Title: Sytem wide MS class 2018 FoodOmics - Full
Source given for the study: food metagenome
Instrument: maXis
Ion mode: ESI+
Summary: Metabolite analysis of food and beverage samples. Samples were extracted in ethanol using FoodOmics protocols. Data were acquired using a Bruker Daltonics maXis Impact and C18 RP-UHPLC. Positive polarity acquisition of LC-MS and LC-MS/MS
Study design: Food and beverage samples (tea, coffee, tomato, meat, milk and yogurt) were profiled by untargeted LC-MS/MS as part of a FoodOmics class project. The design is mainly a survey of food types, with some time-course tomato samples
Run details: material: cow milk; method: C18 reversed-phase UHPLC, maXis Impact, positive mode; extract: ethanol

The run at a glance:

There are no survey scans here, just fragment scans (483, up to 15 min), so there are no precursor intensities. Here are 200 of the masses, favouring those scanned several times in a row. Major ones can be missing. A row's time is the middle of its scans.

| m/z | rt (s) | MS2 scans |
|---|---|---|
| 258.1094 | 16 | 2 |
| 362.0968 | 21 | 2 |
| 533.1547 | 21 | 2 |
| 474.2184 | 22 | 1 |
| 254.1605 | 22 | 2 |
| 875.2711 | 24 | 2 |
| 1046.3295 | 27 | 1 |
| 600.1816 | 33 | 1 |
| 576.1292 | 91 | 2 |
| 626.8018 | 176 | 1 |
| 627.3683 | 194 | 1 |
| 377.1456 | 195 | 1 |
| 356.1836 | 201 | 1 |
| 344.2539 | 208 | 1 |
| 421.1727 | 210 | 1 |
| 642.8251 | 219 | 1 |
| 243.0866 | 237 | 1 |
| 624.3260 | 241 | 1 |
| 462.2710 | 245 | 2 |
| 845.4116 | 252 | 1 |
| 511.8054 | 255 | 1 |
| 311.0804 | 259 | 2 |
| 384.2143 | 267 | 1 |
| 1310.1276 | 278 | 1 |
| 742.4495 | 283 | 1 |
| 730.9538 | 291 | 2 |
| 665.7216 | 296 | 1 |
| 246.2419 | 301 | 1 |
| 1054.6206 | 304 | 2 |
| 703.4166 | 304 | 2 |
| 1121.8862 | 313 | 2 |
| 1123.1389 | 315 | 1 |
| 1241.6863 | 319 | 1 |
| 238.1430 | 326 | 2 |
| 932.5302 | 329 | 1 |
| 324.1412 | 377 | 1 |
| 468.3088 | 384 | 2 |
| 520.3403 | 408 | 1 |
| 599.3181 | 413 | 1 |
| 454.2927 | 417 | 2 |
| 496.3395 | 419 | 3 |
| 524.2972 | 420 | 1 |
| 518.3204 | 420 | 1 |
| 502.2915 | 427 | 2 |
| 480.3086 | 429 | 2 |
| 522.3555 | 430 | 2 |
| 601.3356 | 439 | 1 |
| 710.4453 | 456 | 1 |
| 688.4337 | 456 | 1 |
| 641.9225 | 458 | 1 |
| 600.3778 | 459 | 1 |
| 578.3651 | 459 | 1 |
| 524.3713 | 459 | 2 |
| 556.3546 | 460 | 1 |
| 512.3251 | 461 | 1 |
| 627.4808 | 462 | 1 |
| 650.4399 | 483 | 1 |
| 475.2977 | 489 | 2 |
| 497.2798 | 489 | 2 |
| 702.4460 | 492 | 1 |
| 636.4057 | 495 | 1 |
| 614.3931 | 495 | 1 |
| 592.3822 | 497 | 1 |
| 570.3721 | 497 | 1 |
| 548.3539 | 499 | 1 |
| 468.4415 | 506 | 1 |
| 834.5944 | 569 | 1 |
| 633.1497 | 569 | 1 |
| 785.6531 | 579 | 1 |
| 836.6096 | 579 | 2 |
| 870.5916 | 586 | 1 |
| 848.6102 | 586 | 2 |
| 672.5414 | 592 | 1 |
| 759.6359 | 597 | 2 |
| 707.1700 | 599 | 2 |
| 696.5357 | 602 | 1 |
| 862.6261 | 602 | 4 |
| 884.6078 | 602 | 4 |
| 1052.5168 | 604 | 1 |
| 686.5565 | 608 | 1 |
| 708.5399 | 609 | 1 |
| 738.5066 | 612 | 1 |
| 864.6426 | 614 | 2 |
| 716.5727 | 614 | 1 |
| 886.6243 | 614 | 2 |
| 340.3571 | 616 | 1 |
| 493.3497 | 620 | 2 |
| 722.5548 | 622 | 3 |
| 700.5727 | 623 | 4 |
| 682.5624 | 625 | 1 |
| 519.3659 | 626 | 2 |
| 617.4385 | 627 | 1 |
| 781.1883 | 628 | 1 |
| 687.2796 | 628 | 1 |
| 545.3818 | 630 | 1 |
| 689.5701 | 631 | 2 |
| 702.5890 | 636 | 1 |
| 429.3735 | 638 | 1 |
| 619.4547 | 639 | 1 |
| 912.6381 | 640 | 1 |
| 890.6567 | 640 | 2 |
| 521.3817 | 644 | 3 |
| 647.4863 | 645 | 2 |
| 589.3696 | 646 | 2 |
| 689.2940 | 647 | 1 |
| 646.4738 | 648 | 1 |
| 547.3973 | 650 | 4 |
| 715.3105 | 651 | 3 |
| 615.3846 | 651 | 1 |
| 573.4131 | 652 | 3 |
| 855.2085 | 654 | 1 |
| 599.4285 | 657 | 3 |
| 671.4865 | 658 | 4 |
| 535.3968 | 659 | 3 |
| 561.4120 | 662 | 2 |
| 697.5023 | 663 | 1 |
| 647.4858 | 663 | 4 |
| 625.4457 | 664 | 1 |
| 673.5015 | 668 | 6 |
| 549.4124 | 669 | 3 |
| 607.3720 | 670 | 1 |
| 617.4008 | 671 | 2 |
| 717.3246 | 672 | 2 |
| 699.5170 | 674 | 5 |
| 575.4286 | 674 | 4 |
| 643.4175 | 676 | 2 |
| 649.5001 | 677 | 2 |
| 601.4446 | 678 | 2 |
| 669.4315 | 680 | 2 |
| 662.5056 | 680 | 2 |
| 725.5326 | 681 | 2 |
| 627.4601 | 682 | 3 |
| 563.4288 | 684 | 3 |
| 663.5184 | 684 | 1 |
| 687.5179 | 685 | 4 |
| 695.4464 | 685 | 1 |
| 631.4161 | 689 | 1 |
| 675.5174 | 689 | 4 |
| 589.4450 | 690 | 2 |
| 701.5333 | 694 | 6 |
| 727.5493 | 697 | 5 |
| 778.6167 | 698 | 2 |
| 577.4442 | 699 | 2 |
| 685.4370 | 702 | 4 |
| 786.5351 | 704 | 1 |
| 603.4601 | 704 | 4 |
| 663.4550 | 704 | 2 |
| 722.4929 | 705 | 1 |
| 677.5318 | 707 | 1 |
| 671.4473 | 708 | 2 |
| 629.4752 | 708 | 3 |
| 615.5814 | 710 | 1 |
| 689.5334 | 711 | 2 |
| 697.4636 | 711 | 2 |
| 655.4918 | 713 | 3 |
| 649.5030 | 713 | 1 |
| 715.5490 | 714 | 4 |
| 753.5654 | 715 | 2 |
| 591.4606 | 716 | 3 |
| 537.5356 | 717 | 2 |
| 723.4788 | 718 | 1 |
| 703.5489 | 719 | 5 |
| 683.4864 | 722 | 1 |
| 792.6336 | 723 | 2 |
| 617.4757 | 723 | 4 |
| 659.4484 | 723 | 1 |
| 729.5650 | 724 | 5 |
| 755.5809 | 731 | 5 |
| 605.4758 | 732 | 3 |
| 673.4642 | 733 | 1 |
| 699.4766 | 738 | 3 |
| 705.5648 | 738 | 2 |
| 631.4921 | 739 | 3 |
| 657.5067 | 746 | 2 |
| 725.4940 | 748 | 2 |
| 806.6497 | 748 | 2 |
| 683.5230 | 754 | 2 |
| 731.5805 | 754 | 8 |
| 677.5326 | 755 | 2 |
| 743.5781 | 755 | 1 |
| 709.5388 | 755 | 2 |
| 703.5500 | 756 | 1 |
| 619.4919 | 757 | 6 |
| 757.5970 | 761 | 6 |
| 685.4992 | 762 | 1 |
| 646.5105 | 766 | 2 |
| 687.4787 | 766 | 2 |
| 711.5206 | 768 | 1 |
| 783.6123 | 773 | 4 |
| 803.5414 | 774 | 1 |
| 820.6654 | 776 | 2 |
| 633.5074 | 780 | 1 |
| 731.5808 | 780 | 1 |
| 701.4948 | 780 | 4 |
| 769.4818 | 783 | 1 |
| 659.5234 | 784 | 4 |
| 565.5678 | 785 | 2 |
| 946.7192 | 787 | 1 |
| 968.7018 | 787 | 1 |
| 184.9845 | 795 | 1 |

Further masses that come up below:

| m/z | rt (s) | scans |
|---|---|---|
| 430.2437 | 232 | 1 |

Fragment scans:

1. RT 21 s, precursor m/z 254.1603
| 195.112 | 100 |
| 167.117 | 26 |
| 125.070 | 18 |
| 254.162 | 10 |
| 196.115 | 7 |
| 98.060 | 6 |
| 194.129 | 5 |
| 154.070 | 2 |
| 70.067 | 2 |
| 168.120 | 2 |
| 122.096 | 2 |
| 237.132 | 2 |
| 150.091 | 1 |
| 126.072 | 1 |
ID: [M+H]+ of C11H19N5O2; a weak lead is Verpacamide A, NC(N)=NCCCC1NC(=O)C2CCCN2C1=O or something close to it. Class: Carboxylic acids and derivatives.
Peaks: 98.060 C5H8NO+ loss of C6H12N4O; 125.070 C6H9N2O+ loss of C5H11N3O; 167.117 C9H15N2O+ loss of C2H5N3O; 194.129 C10H16N3O+ loss of CH4N2O; 195.112 C10H15N2O2+ loss of CH5N3; 254.162 precursor

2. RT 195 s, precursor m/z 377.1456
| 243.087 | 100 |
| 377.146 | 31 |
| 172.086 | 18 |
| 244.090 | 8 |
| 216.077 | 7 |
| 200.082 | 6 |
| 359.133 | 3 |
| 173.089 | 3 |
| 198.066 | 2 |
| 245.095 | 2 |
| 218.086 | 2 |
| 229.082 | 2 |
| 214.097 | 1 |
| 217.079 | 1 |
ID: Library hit: Riboflavin; C17H20N4O6; [M+H]+; Cc1cc2nc3c(=O)[nH]c(=O)nc-3n(CC(O)C(O)C(O)CO)c2cc1C. A positional isomer or stereoisomer could give the same spectrum. Compound class: Pteridines and derivatives.
Peaks: 172.086 C10H10N3+; 198.066 C11H8N3O+ loss of C6H13NO5; 200.082 C11H10N3O+ loss of C6H11NO5; 359.133 C17H19N4O5+ loss of H2O; 377.146 precursor

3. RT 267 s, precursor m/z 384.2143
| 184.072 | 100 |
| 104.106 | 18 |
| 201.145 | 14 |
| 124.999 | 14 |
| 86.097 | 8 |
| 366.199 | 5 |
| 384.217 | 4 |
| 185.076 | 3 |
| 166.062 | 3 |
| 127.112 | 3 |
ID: A weak lead: LPC 8:0, C16H34NO7P, [M+H]+.
Peaks: 86.097 C5H12N+; 104.106 C5H14NO+; 124.999 C2H6O4P+; 184.072 C5H15NO4P+; 384.217 precursor

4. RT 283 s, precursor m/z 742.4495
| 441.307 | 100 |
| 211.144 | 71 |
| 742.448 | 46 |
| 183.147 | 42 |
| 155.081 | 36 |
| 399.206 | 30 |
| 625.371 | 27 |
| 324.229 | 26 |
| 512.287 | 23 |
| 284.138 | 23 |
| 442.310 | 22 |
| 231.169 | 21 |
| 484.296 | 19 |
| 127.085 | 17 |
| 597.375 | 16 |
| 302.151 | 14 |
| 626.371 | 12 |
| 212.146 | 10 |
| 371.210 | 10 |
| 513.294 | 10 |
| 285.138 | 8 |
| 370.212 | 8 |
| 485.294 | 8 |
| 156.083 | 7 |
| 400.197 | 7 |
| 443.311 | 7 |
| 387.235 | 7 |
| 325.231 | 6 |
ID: [M+H]+ of C38H59N7O8; a weak lead is CCC(C)C(NC(=O)C(NC(=O)C1CCCN1C(=O)C(Cc1ccccc1)NC(=O)C1CCCN1C(=O)CN)C(C)CC)C(=O)NC(C(=O)O)C(C)C or something close to it. Class: Polypeptides.
Chance of each structure for C38H59N7O8 [M+H]+: CCC(C)C(NC(=O)C(NC(=O)C1CCCN1C(=O)C(Cc1ccccc1)NC(=O)C1CCCN1C(=O)CN)C(C)CC)C(=O)NC(C(=O)O)C(C)C (0.42); CCC(C)C(NC(=O)C1CCCN1C(=O)C(Cc1ccccc1)NC(=O)C1CCCN1C(=O)CN)C(=O)NC(CC(C)C)C(=O)NC(C(=O)O)C(C)C (0.12); something else (0.46)
Peaks: 127.085 C6H11N2O+; 155.081 C7H11N2O2+; 211.144 C11H19N2O2+; 231.169 C11H23N2O3+; 284.138 C16H18N3O2+; 370.212 C21H28N3O3+; 399.206 C26H27N2O2+; 485.294 C23H41N4O7+; 512.287 C27H38N5O5+; 742.448 precursor

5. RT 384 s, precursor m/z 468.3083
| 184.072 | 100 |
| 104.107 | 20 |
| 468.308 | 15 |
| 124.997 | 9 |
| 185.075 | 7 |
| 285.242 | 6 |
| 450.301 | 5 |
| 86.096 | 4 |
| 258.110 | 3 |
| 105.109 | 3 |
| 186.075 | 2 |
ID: LPC 14:0, C22H46NO7P, [M+H]+; lysophosphatidylcholine by its class-specific fragments.
Peaks: 86.096 C5H12N+; 104.107 C5H14NO+; 184.072 C5H15NO4P+; 285.242 C17H33O3+ loss of C5H14NO4P; 468.308 precursor

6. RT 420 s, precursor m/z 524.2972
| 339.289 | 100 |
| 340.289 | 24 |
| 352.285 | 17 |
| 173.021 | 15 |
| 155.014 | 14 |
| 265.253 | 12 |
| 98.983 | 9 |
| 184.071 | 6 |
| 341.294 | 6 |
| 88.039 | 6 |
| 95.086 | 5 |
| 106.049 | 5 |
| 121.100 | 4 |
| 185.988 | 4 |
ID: C24H46NO9P, [M+H]+: LPS 18:1 or an isomer (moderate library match).
Peaks: 88.039 C3H6NO2+; 98.983 H4O4P+; 106.049 C3H8NO3+; 121.100 C9H13+; 173.021 C3H10O6P+; 265.253 C18H33O+; 339.289 C21H39O3+ loss of C3H8NO6P; 352.285 C21H38NO3+ loss of C3H9O6P

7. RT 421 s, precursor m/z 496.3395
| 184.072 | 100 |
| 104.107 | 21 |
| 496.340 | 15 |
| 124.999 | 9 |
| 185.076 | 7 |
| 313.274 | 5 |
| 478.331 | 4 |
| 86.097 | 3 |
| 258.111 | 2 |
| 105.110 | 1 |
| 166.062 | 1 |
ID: Lipid: LPC 16:0 (C24H50NO7P, [M+H]+). Branching and the place of the chain on the backbone are not determined.
Peaks: 104.107 C5H14NO+; 124.999 C2H6O4P+; 184.072 C5H15NO4P+; 313.274 C19H37O3+ loss of C5H14NO4P; 496.340 precursor

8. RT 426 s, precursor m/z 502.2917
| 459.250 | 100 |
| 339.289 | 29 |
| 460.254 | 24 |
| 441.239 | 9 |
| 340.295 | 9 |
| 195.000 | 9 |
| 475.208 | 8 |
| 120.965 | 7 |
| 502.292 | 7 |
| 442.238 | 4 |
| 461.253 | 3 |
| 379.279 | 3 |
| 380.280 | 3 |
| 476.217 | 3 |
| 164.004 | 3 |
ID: C23H46NO7P, seen as [M+Na]+: LPE 18:1. Class: lysophosphatidylethanolamine.
Peaks: 339.289 C21H39O3+ loss of C2H7NNaO4P; 379.279 C21H40NaO4+ loss of C2H6NO3P; 441.239 C21H39NaO6P+ loss of C2H7NO; 459.250 C21H41NaO7P+ loss of C2H5N; 502.292 precursor

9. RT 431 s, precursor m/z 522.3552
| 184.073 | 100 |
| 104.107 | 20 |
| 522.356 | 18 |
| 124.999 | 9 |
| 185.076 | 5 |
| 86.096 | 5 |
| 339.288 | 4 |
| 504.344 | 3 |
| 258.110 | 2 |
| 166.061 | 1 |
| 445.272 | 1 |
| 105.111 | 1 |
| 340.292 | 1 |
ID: [M+H]+ of LPC 18:1, C26H52NO7P (rule-based lipid annotation). Double-bond position and branching are not determined.
Peaks: 86.096 C5H12N+; 104.107 C5H14NO+; 124.999 C2H6O4P+; 184.073 C5H15NO4P+; 339.288 C21H39O3+ loss of C5H14NO4P; 522.356 precursor

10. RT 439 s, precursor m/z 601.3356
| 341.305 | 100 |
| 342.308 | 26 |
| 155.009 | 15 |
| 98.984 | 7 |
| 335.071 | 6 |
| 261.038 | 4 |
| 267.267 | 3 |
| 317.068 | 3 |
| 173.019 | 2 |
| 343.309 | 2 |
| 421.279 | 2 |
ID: Probably LPI 18:0, C27H53O12P, as [M+H]+.
Peaks: 98.984 H4O4P+; 155.009 C3H8O5P+; 335.071 C9H20O11P+; 341.305 C21H41O3+

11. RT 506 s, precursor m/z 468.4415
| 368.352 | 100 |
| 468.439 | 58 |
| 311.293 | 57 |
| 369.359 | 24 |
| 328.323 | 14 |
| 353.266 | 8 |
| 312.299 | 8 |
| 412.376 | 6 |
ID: [M+H]+ of C29H57NO3; a weak lead is CCCCCCCCCCCCCCCCCC(=O)OCCN1C(C)(C)CC(O)CC1(C)C or something close to it. Class: Fatty Acyls.
Peaks: 311.293 C20H39O2+ loss of C9H19NO; 368.352 C23H46NO2+ loss of C6H12O; 412.376 C25H50NO3+ loss of C4H8; 468.439 precursor

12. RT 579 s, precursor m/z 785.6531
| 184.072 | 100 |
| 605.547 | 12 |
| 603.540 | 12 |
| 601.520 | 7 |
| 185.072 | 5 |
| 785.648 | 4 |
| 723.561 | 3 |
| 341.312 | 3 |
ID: Lipid: SM 40:2;O2 (C45H89N2O6P, [M+H]+).
Peaks: 184.072 C5H15NO4P+; 785.648 precursor

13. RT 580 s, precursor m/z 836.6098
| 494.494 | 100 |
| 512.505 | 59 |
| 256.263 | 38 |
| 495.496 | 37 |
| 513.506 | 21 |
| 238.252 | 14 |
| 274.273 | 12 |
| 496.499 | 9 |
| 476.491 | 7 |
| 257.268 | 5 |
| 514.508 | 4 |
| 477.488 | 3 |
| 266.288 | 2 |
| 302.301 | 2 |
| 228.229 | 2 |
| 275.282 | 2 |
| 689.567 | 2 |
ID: Probably Hex2Cer 32:0;O2, C44H85NO13, as [M+H]+.
Peaks: 238.252 C16H32N+; 256.263 C16H34NO+; 274.273 C16H36NO2+; 494.494 C32H64NO2+; 512.505 C32H66NO3+

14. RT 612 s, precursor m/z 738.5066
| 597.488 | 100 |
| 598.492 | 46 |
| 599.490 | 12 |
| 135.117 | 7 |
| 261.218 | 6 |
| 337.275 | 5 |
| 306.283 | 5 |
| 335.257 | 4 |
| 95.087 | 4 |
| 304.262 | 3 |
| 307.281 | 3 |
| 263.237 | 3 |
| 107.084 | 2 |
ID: phosphatidylethanolamine; PE 36:5; C41H72NO8P; [M+H]+.
Peaks: 135.117 C10H15+; 261.218 C18H29O+; 597.488 C39H65O4+ loss of C2H8NO4P

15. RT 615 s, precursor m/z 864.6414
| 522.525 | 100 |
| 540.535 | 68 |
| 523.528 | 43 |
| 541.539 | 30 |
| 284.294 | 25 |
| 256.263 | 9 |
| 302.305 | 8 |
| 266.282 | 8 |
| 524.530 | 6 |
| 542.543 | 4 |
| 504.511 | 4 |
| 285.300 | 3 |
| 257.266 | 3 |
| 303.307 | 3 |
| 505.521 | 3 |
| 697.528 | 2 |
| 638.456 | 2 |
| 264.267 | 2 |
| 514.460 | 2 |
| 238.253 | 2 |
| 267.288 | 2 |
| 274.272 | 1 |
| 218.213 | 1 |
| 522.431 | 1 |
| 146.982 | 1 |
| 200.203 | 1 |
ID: A weak lead: Hex2Cer 34:0;O2, C46H89NO13, [M+H]+.
Peaks: 256.263 C16H34NO+; 266.282 C18H36N+; 284.294 C18H38NO+; 302.305 C18H40NO2+; 504.511 C34H66NO+; 522.525 C34H68NO2+; 540.535 C34H70NO3+

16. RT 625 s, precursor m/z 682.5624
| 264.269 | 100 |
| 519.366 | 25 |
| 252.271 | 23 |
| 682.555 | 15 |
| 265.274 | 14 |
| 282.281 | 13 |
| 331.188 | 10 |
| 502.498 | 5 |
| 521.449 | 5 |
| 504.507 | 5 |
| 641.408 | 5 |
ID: A weak lead: HexCer 34:1;O2, C40H77NO8, [M+H-H2O]+. Another ion of the same compound would help confirm this.
Peaks: 264.269 C18H34N+; 331.188 C20H27O4+; 502.498 C34H64NO+ loss of C6H12O6; 682.555 precursor

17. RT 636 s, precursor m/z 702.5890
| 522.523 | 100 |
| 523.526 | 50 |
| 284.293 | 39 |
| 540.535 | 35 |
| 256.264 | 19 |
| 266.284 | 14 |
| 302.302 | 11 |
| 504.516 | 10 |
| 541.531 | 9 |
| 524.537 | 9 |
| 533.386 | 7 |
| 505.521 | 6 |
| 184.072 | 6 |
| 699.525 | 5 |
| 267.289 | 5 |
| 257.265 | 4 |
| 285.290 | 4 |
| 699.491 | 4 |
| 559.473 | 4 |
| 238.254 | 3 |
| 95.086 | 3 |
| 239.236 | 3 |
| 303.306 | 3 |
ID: [M+H]+ of C40H79NO8. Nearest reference: HexCer 34:0;O2; the fit is partial. Compound class: hexosylceramide.
Peaks: 256.264 C16H34NO+; 266.284 C18H36N+; 284.293 C18H38NO+; 504.516 C34H66NO+ loss of C6H14O7; 522.523 C34H68NO2+ loss of C6H12O6; 540.535 C34H70NO3+ loss of C6H10O5

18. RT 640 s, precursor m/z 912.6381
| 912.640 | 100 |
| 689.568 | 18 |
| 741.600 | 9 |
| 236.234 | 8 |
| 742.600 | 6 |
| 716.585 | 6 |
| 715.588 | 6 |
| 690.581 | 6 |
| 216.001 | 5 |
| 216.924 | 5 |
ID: Lipid Hex2Cer 36:1;O2 (C48H91NO13, [M+Na]+); chains and positions are not fixed. Another ion of the same compound would help confirm this.
Peaks: 236.234 C14H31NNa+; 742.600 C46H80NO6+; 912.640 precursor

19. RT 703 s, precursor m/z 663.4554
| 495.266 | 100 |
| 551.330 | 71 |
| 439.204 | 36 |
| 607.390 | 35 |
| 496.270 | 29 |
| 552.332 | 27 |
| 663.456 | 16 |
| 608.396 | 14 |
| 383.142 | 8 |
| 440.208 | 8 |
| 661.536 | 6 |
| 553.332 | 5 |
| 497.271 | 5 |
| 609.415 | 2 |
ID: Tris(2,4-di-tert-butylphenyl)phosphate, C42H63O4P, [M+H]+, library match (level 2). SMILES CC(C)(C)c1ccc(OP(=O)(Oc2ccc(C(C)(C)C)cc2C(C)(C)C)Oc2ccc(C(C)(C)C)cc2C(C)(C)C)c(C(C)(C)C)c1 No standard was run, so an isomer is possible.
Peaks: 383.142 C22H24O4P+; 439.204 C26H32O4P+; 495.266 C30H40O4P+ loss of C12H24; 551.330 C34H48O4P+ loss of C8H16; 607.390 C38H56O4P+ loss of C4H8; 663.456 precursor

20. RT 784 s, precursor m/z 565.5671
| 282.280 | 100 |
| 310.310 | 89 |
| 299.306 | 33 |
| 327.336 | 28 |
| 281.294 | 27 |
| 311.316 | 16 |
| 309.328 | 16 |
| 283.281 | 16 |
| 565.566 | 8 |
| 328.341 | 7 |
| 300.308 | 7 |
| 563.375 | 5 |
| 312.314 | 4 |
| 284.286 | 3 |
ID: [M+H]+ of C36H72N2O2; a weak lead is N-[2-(hexadecanoylamino)ethyl]octadecanamide, CCCCCCCCCCCCCCCCCC(=O)NCCNC(=O)CCCCCCCCCCCCCCC or something close to it. Class: Fatty Acyls.
Peaks: 281.294 C18H37N2+; 282.280 C18H36NO+; 299.306 C18H39N2O+; 309.328 C20H41N2+; 310.310 C20H40NO+; 327.336 C20H43N2O+; 565.566 precursor

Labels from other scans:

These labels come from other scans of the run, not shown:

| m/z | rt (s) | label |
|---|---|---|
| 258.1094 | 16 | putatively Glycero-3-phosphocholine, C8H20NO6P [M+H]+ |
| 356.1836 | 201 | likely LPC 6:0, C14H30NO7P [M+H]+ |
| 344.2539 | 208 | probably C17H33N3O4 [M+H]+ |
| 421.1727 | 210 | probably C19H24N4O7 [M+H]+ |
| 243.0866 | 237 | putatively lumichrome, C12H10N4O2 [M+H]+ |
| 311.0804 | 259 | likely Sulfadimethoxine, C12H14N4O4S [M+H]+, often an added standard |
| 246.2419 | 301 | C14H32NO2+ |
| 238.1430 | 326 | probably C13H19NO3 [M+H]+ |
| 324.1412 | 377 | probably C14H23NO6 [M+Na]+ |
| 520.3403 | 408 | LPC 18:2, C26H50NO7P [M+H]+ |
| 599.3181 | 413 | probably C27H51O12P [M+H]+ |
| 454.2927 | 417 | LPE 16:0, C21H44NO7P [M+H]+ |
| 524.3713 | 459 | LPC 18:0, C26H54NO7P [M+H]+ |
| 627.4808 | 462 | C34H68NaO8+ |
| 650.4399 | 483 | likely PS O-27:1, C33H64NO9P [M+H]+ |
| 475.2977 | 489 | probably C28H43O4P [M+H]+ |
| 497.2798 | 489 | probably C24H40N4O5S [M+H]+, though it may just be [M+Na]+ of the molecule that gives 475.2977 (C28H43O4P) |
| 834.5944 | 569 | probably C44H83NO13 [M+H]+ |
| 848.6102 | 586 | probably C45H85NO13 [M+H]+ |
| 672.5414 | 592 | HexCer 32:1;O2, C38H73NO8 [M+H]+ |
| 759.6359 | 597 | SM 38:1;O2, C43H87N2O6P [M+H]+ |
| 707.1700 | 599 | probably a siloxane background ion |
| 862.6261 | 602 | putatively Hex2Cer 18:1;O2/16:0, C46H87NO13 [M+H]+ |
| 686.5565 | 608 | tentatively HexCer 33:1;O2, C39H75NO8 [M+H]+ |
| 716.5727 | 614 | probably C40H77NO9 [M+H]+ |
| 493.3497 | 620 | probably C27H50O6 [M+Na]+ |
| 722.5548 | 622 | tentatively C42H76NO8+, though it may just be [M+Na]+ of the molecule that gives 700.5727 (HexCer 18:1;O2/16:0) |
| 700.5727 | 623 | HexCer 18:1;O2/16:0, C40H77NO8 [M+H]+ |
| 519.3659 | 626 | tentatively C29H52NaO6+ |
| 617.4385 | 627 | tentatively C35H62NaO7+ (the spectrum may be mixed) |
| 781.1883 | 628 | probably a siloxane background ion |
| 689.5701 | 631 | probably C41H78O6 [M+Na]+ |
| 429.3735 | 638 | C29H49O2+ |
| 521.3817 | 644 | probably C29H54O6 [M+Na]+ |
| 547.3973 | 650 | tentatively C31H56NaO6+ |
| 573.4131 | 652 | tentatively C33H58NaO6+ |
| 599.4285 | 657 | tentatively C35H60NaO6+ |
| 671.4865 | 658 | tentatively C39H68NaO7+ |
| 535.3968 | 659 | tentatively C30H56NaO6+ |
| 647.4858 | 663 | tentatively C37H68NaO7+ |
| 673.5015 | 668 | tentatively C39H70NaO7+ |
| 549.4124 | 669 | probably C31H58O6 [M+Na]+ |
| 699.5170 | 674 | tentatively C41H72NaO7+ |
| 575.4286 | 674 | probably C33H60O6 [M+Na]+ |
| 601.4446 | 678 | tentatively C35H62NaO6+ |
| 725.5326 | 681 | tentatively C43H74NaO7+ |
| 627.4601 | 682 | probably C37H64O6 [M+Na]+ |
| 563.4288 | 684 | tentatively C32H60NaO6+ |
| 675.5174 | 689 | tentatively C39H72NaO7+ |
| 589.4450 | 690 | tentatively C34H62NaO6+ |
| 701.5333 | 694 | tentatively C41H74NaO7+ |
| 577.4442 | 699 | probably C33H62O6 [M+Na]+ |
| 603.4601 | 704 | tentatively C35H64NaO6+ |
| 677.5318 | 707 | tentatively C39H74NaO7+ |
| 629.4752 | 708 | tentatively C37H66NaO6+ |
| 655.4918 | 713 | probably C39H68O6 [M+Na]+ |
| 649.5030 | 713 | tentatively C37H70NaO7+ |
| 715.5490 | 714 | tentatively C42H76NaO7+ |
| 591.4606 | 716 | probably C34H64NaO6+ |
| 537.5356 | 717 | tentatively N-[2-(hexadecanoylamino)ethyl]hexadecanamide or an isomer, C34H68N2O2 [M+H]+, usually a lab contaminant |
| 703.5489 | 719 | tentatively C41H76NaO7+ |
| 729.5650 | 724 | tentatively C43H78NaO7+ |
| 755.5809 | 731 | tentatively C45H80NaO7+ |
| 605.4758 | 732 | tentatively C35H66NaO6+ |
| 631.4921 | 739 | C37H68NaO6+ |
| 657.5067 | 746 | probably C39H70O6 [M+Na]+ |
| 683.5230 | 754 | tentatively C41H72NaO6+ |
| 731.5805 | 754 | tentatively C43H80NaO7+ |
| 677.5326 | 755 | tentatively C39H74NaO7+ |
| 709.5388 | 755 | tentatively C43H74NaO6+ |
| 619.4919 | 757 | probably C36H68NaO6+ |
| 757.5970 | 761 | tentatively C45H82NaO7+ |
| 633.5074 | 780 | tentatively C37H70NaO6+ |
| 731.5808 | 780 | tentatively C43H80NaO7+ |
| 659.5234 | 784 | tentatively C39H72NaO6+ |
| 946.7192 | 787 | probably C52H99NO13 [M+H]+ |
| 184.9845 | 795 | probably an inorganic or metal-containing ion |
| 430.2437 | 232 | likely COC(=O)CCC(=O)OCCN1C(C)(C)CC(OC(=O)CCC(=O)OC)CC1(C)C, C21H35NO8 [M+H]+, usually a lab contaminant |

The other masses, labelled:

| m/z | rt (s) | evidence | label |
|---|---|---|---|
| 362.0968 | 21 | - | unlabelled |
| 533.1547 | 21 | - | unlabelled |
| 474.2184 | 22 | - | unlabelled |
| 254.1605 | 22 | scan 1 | tentatively Verpacamide A or an isomer, C11H19N5O2 [M+H]+ |
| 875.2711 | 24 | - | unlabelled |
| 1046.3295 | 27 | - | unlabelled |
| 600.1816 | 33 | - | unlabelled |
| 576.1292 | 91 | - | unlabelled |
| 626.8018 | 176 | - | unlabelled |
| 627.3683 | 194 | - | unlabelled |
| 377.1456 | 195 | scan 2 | putatively Riboflavin, C17H20N4O6 [M+H]+ |
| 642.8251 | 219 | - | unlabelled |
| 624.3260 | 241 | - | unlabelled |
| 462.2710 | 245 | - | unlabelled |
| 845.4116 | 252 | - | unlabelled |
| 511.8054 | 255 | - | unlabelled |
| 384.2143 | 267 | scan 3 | tentatively LPC 8:0, C16H34NO7P [M+H]+ |
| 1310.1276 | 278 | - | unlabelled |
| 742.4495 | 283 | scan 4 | tentatively CCC(C)C(NC(=O)C(NC(=O)C1CCCN1C(=O)C(Cc1ccccc1)NC(=O)C1CCCN1C(=O)CN)C(C)CC)C(=O)NC(C(=O)O)C(C)C or an isomer, C38H59N7O8 [M+H]+ |
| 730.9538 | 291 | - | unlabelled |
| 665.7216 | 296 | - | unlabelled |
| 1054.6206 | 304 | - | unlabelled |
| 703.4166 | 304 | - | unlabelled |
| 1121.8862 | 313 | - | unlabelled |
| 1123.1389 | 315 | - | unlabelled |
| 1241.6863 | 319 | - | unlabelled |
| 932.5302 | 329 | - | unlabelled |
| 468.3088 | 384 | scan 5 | LPC 14:0, C22H46NO7P [M+H]+ |
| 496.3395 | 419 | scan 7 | LPC 16:0, C24H50NO7P [M+H]+ |
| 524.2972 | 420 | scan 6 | tentatively LPS 18:1 or an isomer, C24H46NO9P [M+H]+ |
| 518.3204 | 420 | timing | probably [M+Na]+ of the molecule that gives 496.3395 (LPC 16:0) |
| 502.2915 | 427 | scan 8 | putatively LPE 18:1, C23H46NO7P [M+Na]+ |
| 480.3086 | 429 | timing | probably [M+H]+ of the molecule that gives 502.2915 (putatively LPE 18:1) |
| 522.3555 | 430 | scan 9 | LPC 18:1, C26H52NO7P [M+H]+ |
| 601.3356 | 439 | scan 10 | likely LPI 18:0, C27H53O12P [M+H]+ |
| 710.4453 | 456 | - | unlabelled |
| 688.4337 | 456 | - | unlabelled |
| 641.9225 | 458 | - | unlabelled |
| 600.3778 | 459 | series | likely a PEG-type polymer or detergent, one of a series with steps of C2H4O |
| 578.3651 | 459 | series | likely a PEG-type polymer or detergent, one of a series with steps of C2H4O |
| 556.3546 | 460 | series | likely a PEG-type polymer or detergent, one of a series with steps of C2H4O |
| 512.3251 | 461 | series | likely a PEG-type polymer or detergent, one of a series with steps of C2H4O |
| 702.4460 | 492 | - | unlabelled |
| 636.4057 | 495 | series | likely a PEG-type polymer or detergent, one of a series with steps of C2H4O |
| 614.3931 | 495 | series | likely a PEG-type polymer or detergent, one of a series with steps of C2H4O |
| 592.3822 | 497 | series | likely a PEG-type polymer or detergent, one of a series with steps of C2H4O |
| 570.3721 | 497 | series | likely a PEG-type polymer or detergent, one of a series with steps of C2H4O |
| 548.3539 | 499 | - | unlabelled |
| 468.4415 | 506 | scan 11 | tentatively CCCCCCCCCCCCCCCCCC(=O)OCCN1C(C)(C)CC(O)CC1(C)C or an isomer, C29H57NO3 [M+H]+, usually a lab contaminant |
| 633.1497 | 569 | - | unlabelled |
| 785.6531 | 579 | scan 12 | SM 40:2;O2, C45H89N2O6P [M+H]+ |
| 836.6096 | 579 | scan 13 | likely Hex2Cer 32:0;O2, C44H85NO13 [M+H]+ |
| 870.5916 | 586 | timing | probably [M+Na]+ of the molecule that gives 848.6102 (C45H85NO13) |
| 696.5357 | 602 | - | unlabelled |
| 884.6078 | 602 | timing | probably [M+Na]+ of the molecule that gives 862.6261 (putatively Hex2Cer 18:1;O2/16:0) |
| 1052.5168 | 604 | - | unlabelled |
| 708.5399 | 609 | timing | probably [M+Na]+ of the molecule that gives 686.5565 (tentatively HexCer 33:1;O2) |
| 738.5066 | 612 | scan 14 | PE 36:5, C41H72NO8P [M+H]+ |
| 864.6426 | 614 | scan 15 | tentatively Hex2Cer 34:0;O2, C46H89NO13 [M+H]+ |
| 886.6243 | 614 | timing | probably [M+Na]+ of the molecule that gives 864.6426 (tentatively Hex2Cer 34:0;O2) |
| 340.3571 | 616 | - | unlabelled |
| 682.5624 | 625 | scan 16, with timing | probably [M+H-H2O]+ of the molecule that gives 700.5727 (HexCer 18:1;O2/16:0) |
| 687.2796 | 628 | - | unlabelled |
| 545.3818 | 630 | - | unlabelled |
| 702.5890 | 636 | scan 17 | tentatively HexCer 34:0;O2 or an isomer, C40H79NO8 [M+H]+ |
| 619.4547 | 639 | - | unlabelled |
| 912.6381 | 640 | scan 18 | likely Hex2Cer 36:1;O2, C48H91NO13 [M+Na]+ |
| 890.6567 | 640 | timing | probably [M+H]+ of the molecule that gives 912.6381 (likely Hex2Cer 36:1;O2) |
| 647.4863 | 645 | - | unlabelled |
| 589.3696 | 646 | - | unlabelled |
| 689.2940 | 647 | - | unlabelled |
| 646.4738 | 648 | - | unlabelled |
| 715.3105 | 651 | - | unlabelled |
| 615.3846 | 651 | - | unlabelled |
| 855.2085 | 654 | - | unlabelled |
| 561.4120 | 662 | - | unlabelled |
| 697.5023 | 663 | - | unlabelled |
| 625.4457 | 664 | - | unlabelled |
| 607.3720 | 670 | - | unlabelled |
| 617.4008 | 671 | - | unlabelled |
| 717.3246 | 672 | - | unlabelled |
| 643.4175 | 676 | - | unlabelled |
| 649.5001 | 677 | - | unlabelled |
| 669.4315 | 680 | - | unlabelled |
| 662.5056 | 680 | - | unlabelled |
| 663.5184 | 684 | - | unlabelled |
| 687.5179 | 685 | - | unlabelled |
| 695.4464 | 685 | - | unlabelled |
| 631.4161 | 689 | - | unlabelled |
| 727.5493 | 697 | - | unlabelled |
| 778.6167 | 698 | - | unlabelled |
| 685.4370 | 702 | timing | probably [M+Na]+ of the molecule that gives 663.4550 (putatively Tris(2,4-di-tert-butylphenyl)phosphate), usually a lab contaminant |
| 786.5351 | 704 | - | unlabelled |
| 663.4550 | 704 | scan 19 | putatively Tris(2,4-di-tert-butylphenyl)phosphate, C42H63O4P [M+H]+, usually a lab contaminant |
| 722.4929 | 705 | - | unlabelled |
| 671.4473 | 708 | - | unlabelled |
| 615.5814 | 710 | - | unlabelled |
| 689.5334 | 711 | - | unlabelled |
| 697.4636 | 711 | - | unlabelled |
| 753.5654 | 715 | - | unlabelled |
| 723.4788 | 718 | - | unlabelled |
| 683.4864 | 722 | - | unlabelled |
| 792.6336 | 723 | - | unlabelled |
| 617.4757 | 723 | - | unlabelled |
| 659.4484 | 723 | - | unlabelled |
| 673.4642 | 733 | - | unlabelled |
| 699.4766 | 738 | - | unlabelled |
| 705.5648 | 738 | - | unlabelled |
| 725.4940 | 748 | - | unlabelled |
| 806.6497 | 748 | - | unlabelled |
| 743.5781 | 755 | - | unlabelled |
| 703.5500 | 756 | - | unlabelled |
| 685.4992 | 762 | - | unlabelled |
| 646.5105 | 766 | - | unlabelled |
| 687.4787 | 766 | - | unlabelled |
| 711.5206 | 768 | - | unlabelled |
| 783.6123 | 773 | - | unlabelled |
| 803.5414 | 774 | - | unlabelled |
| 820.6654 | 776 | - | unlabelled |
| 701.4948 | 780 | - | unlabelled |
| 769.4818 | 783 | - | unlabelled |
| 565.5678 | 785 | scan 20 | tentatively N-[2-(hexadecanoylamino)ethyl]octadecanamide or an isomer, C36H72N2O2 [M+H]+, usually a lab contaminant |
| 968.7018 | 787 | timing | probably [M+Na]+ of the molecule that gives 946.7192 (C52H99NO13) |

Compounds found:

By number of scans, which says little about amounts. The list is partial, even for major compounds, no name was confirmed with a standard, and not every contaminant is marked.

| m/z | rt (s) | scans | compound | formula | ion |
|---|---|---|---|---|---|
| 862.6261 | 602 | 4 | putatively Hex2Cer 18:1;O2/16:0 | C46H87NO13 | [M+H]+ |
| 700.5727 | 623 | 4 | HexCer 18:1;O2/16:0 | C40H77NO8 | [M+H]+ |
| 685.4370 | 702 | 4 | putatively Tris(2,4-di-tert-butylphenyl)phosphate, usually a lab contaminant | C42H63O4P | probably [M+Na]+ |
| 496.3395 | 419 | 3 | LPC 16:0 | C24H50NO7P | [M+H]+ |
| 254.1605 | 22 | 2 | tentatively Verpacamide A or an isomer | C11H19N5O2 | [M+H]+ |
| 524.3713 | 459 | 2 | LPC 18:0 | C26H54NO7P | [M+H]+ |
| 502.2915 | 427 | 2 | putatively LPE 18:1 | C23H46NO7P | [M+Na]+ |
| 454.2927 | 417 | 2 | LPE 16:0 | C21H44NO7P | [M+H]+ |
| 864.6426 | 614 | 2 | tentatively Hex2Cer 34:0;O2 | C46H89NO13 | [M+H]+ |
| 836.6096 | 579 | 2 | likely Hex2Cer 32:0;O2 | C44H85NO13 | [M+H]+ |
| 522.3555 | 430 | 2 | LPC 18:1 | C26H52NO7P | [M+H]+ |
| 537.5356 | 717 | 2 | tentatively N-[2-(hexadecanoylamino)ethyl]hexadecanamide or an isomer, usually a lab contaminant | C34H68N2O2 | [M+H]+ |
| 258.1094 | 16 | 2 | putatively Glycero-3-phosphocholine | C8H20NO6P | [M+H]+ |
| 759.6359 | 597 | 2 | SM 38:1;O2 | C43H87N2O6P | [M+H]+ |
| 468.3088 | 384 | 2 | LPC 14:0 | C22H46NO7P | [M+H]+ |
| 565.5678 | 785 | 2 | tentatively N-[2-(hexadecanoylamino)ethyl]octadecanamide or an isomer, usually a lab contaminant | C36H72N2O2 | [M+H]+ |
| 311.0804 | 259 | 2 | likely Sulfadimethoxine, often an added standard | C12H14N4O4S | [M+H]+ |
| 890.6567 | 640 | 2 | likely Hex2Cer 36:1;O2 | C48H91NO13 | probably [M+H]+ |
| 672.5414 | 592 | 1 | HexCer 32:1;O2 | C38H73NO8 | [M+H]+ |
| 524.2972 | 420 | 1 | tentatively LPS 18:1 or an isomer | C24H46NO9P | [M+H]+ |
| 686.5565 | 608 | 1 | tentatively HexCer 33:1;O2 | C39H75NO8 | [M+H]+ |
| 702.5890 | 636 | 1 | tentatively HexCer 34:0;O2 or an isomer | C40H79NO8 | [M+H]+ |
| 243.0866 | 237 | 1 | putatively lumichrome | C12H10N4O2 | [M+H]+ |
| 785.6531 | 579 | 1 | SM 40:2;O2 | C45H89N2O6P | [M+H]+ |
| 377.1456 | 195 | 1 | putatively Riboflavin | C17H20N4O6 | [M+H]+ |
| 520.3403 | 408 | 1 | LPC 18:2 | C26H50NO7P | [M+H]+ |
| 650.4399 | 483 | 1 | likely PS O-27:1 | C33H64NO9P | [M+H]+ |
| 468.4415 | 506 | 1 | tentatively CCCCCCCCCCCCCCCCCC(=O)OCCN1C(C)(C)CC(O)CC1(C)C or an isomer, usually a lab contaminant | C29H57NO3 | [M+H]+ |
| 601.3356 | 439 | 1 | likely LPI 18:0 | C27H53O12P | [M+H]+ |
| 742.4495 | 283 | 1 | tentatively CCC(C)C(NC(=O)C(NC(=O)C1CCCN1C(=O)C(Cc1ccccc1)NC(=O)C1CCCN1C(=O)CN)C(C)CC)C(=O)NC(C(=O)O)C(C)C or an isomer | C38H59N7O8 | [M+H]+ |
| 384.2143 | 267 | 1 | tentatively LPC 8:0 | C16H34NO7P | [M+H]+ |
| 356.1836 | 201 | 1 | likely LPC 6:0 | C14H30NO7P | [M+H]+ |
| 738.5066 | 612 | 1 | PE 36:5 | C41H72NO8P | [M+H]+ |
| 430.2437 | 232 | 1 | likely COC(=O)CCC(=O)OCCN1C(C)(C)CC(OC(=O)CCC(=O)OC)CC1(C)C, usually a lab contaminant | C21H35NO8 | [M+H]+ |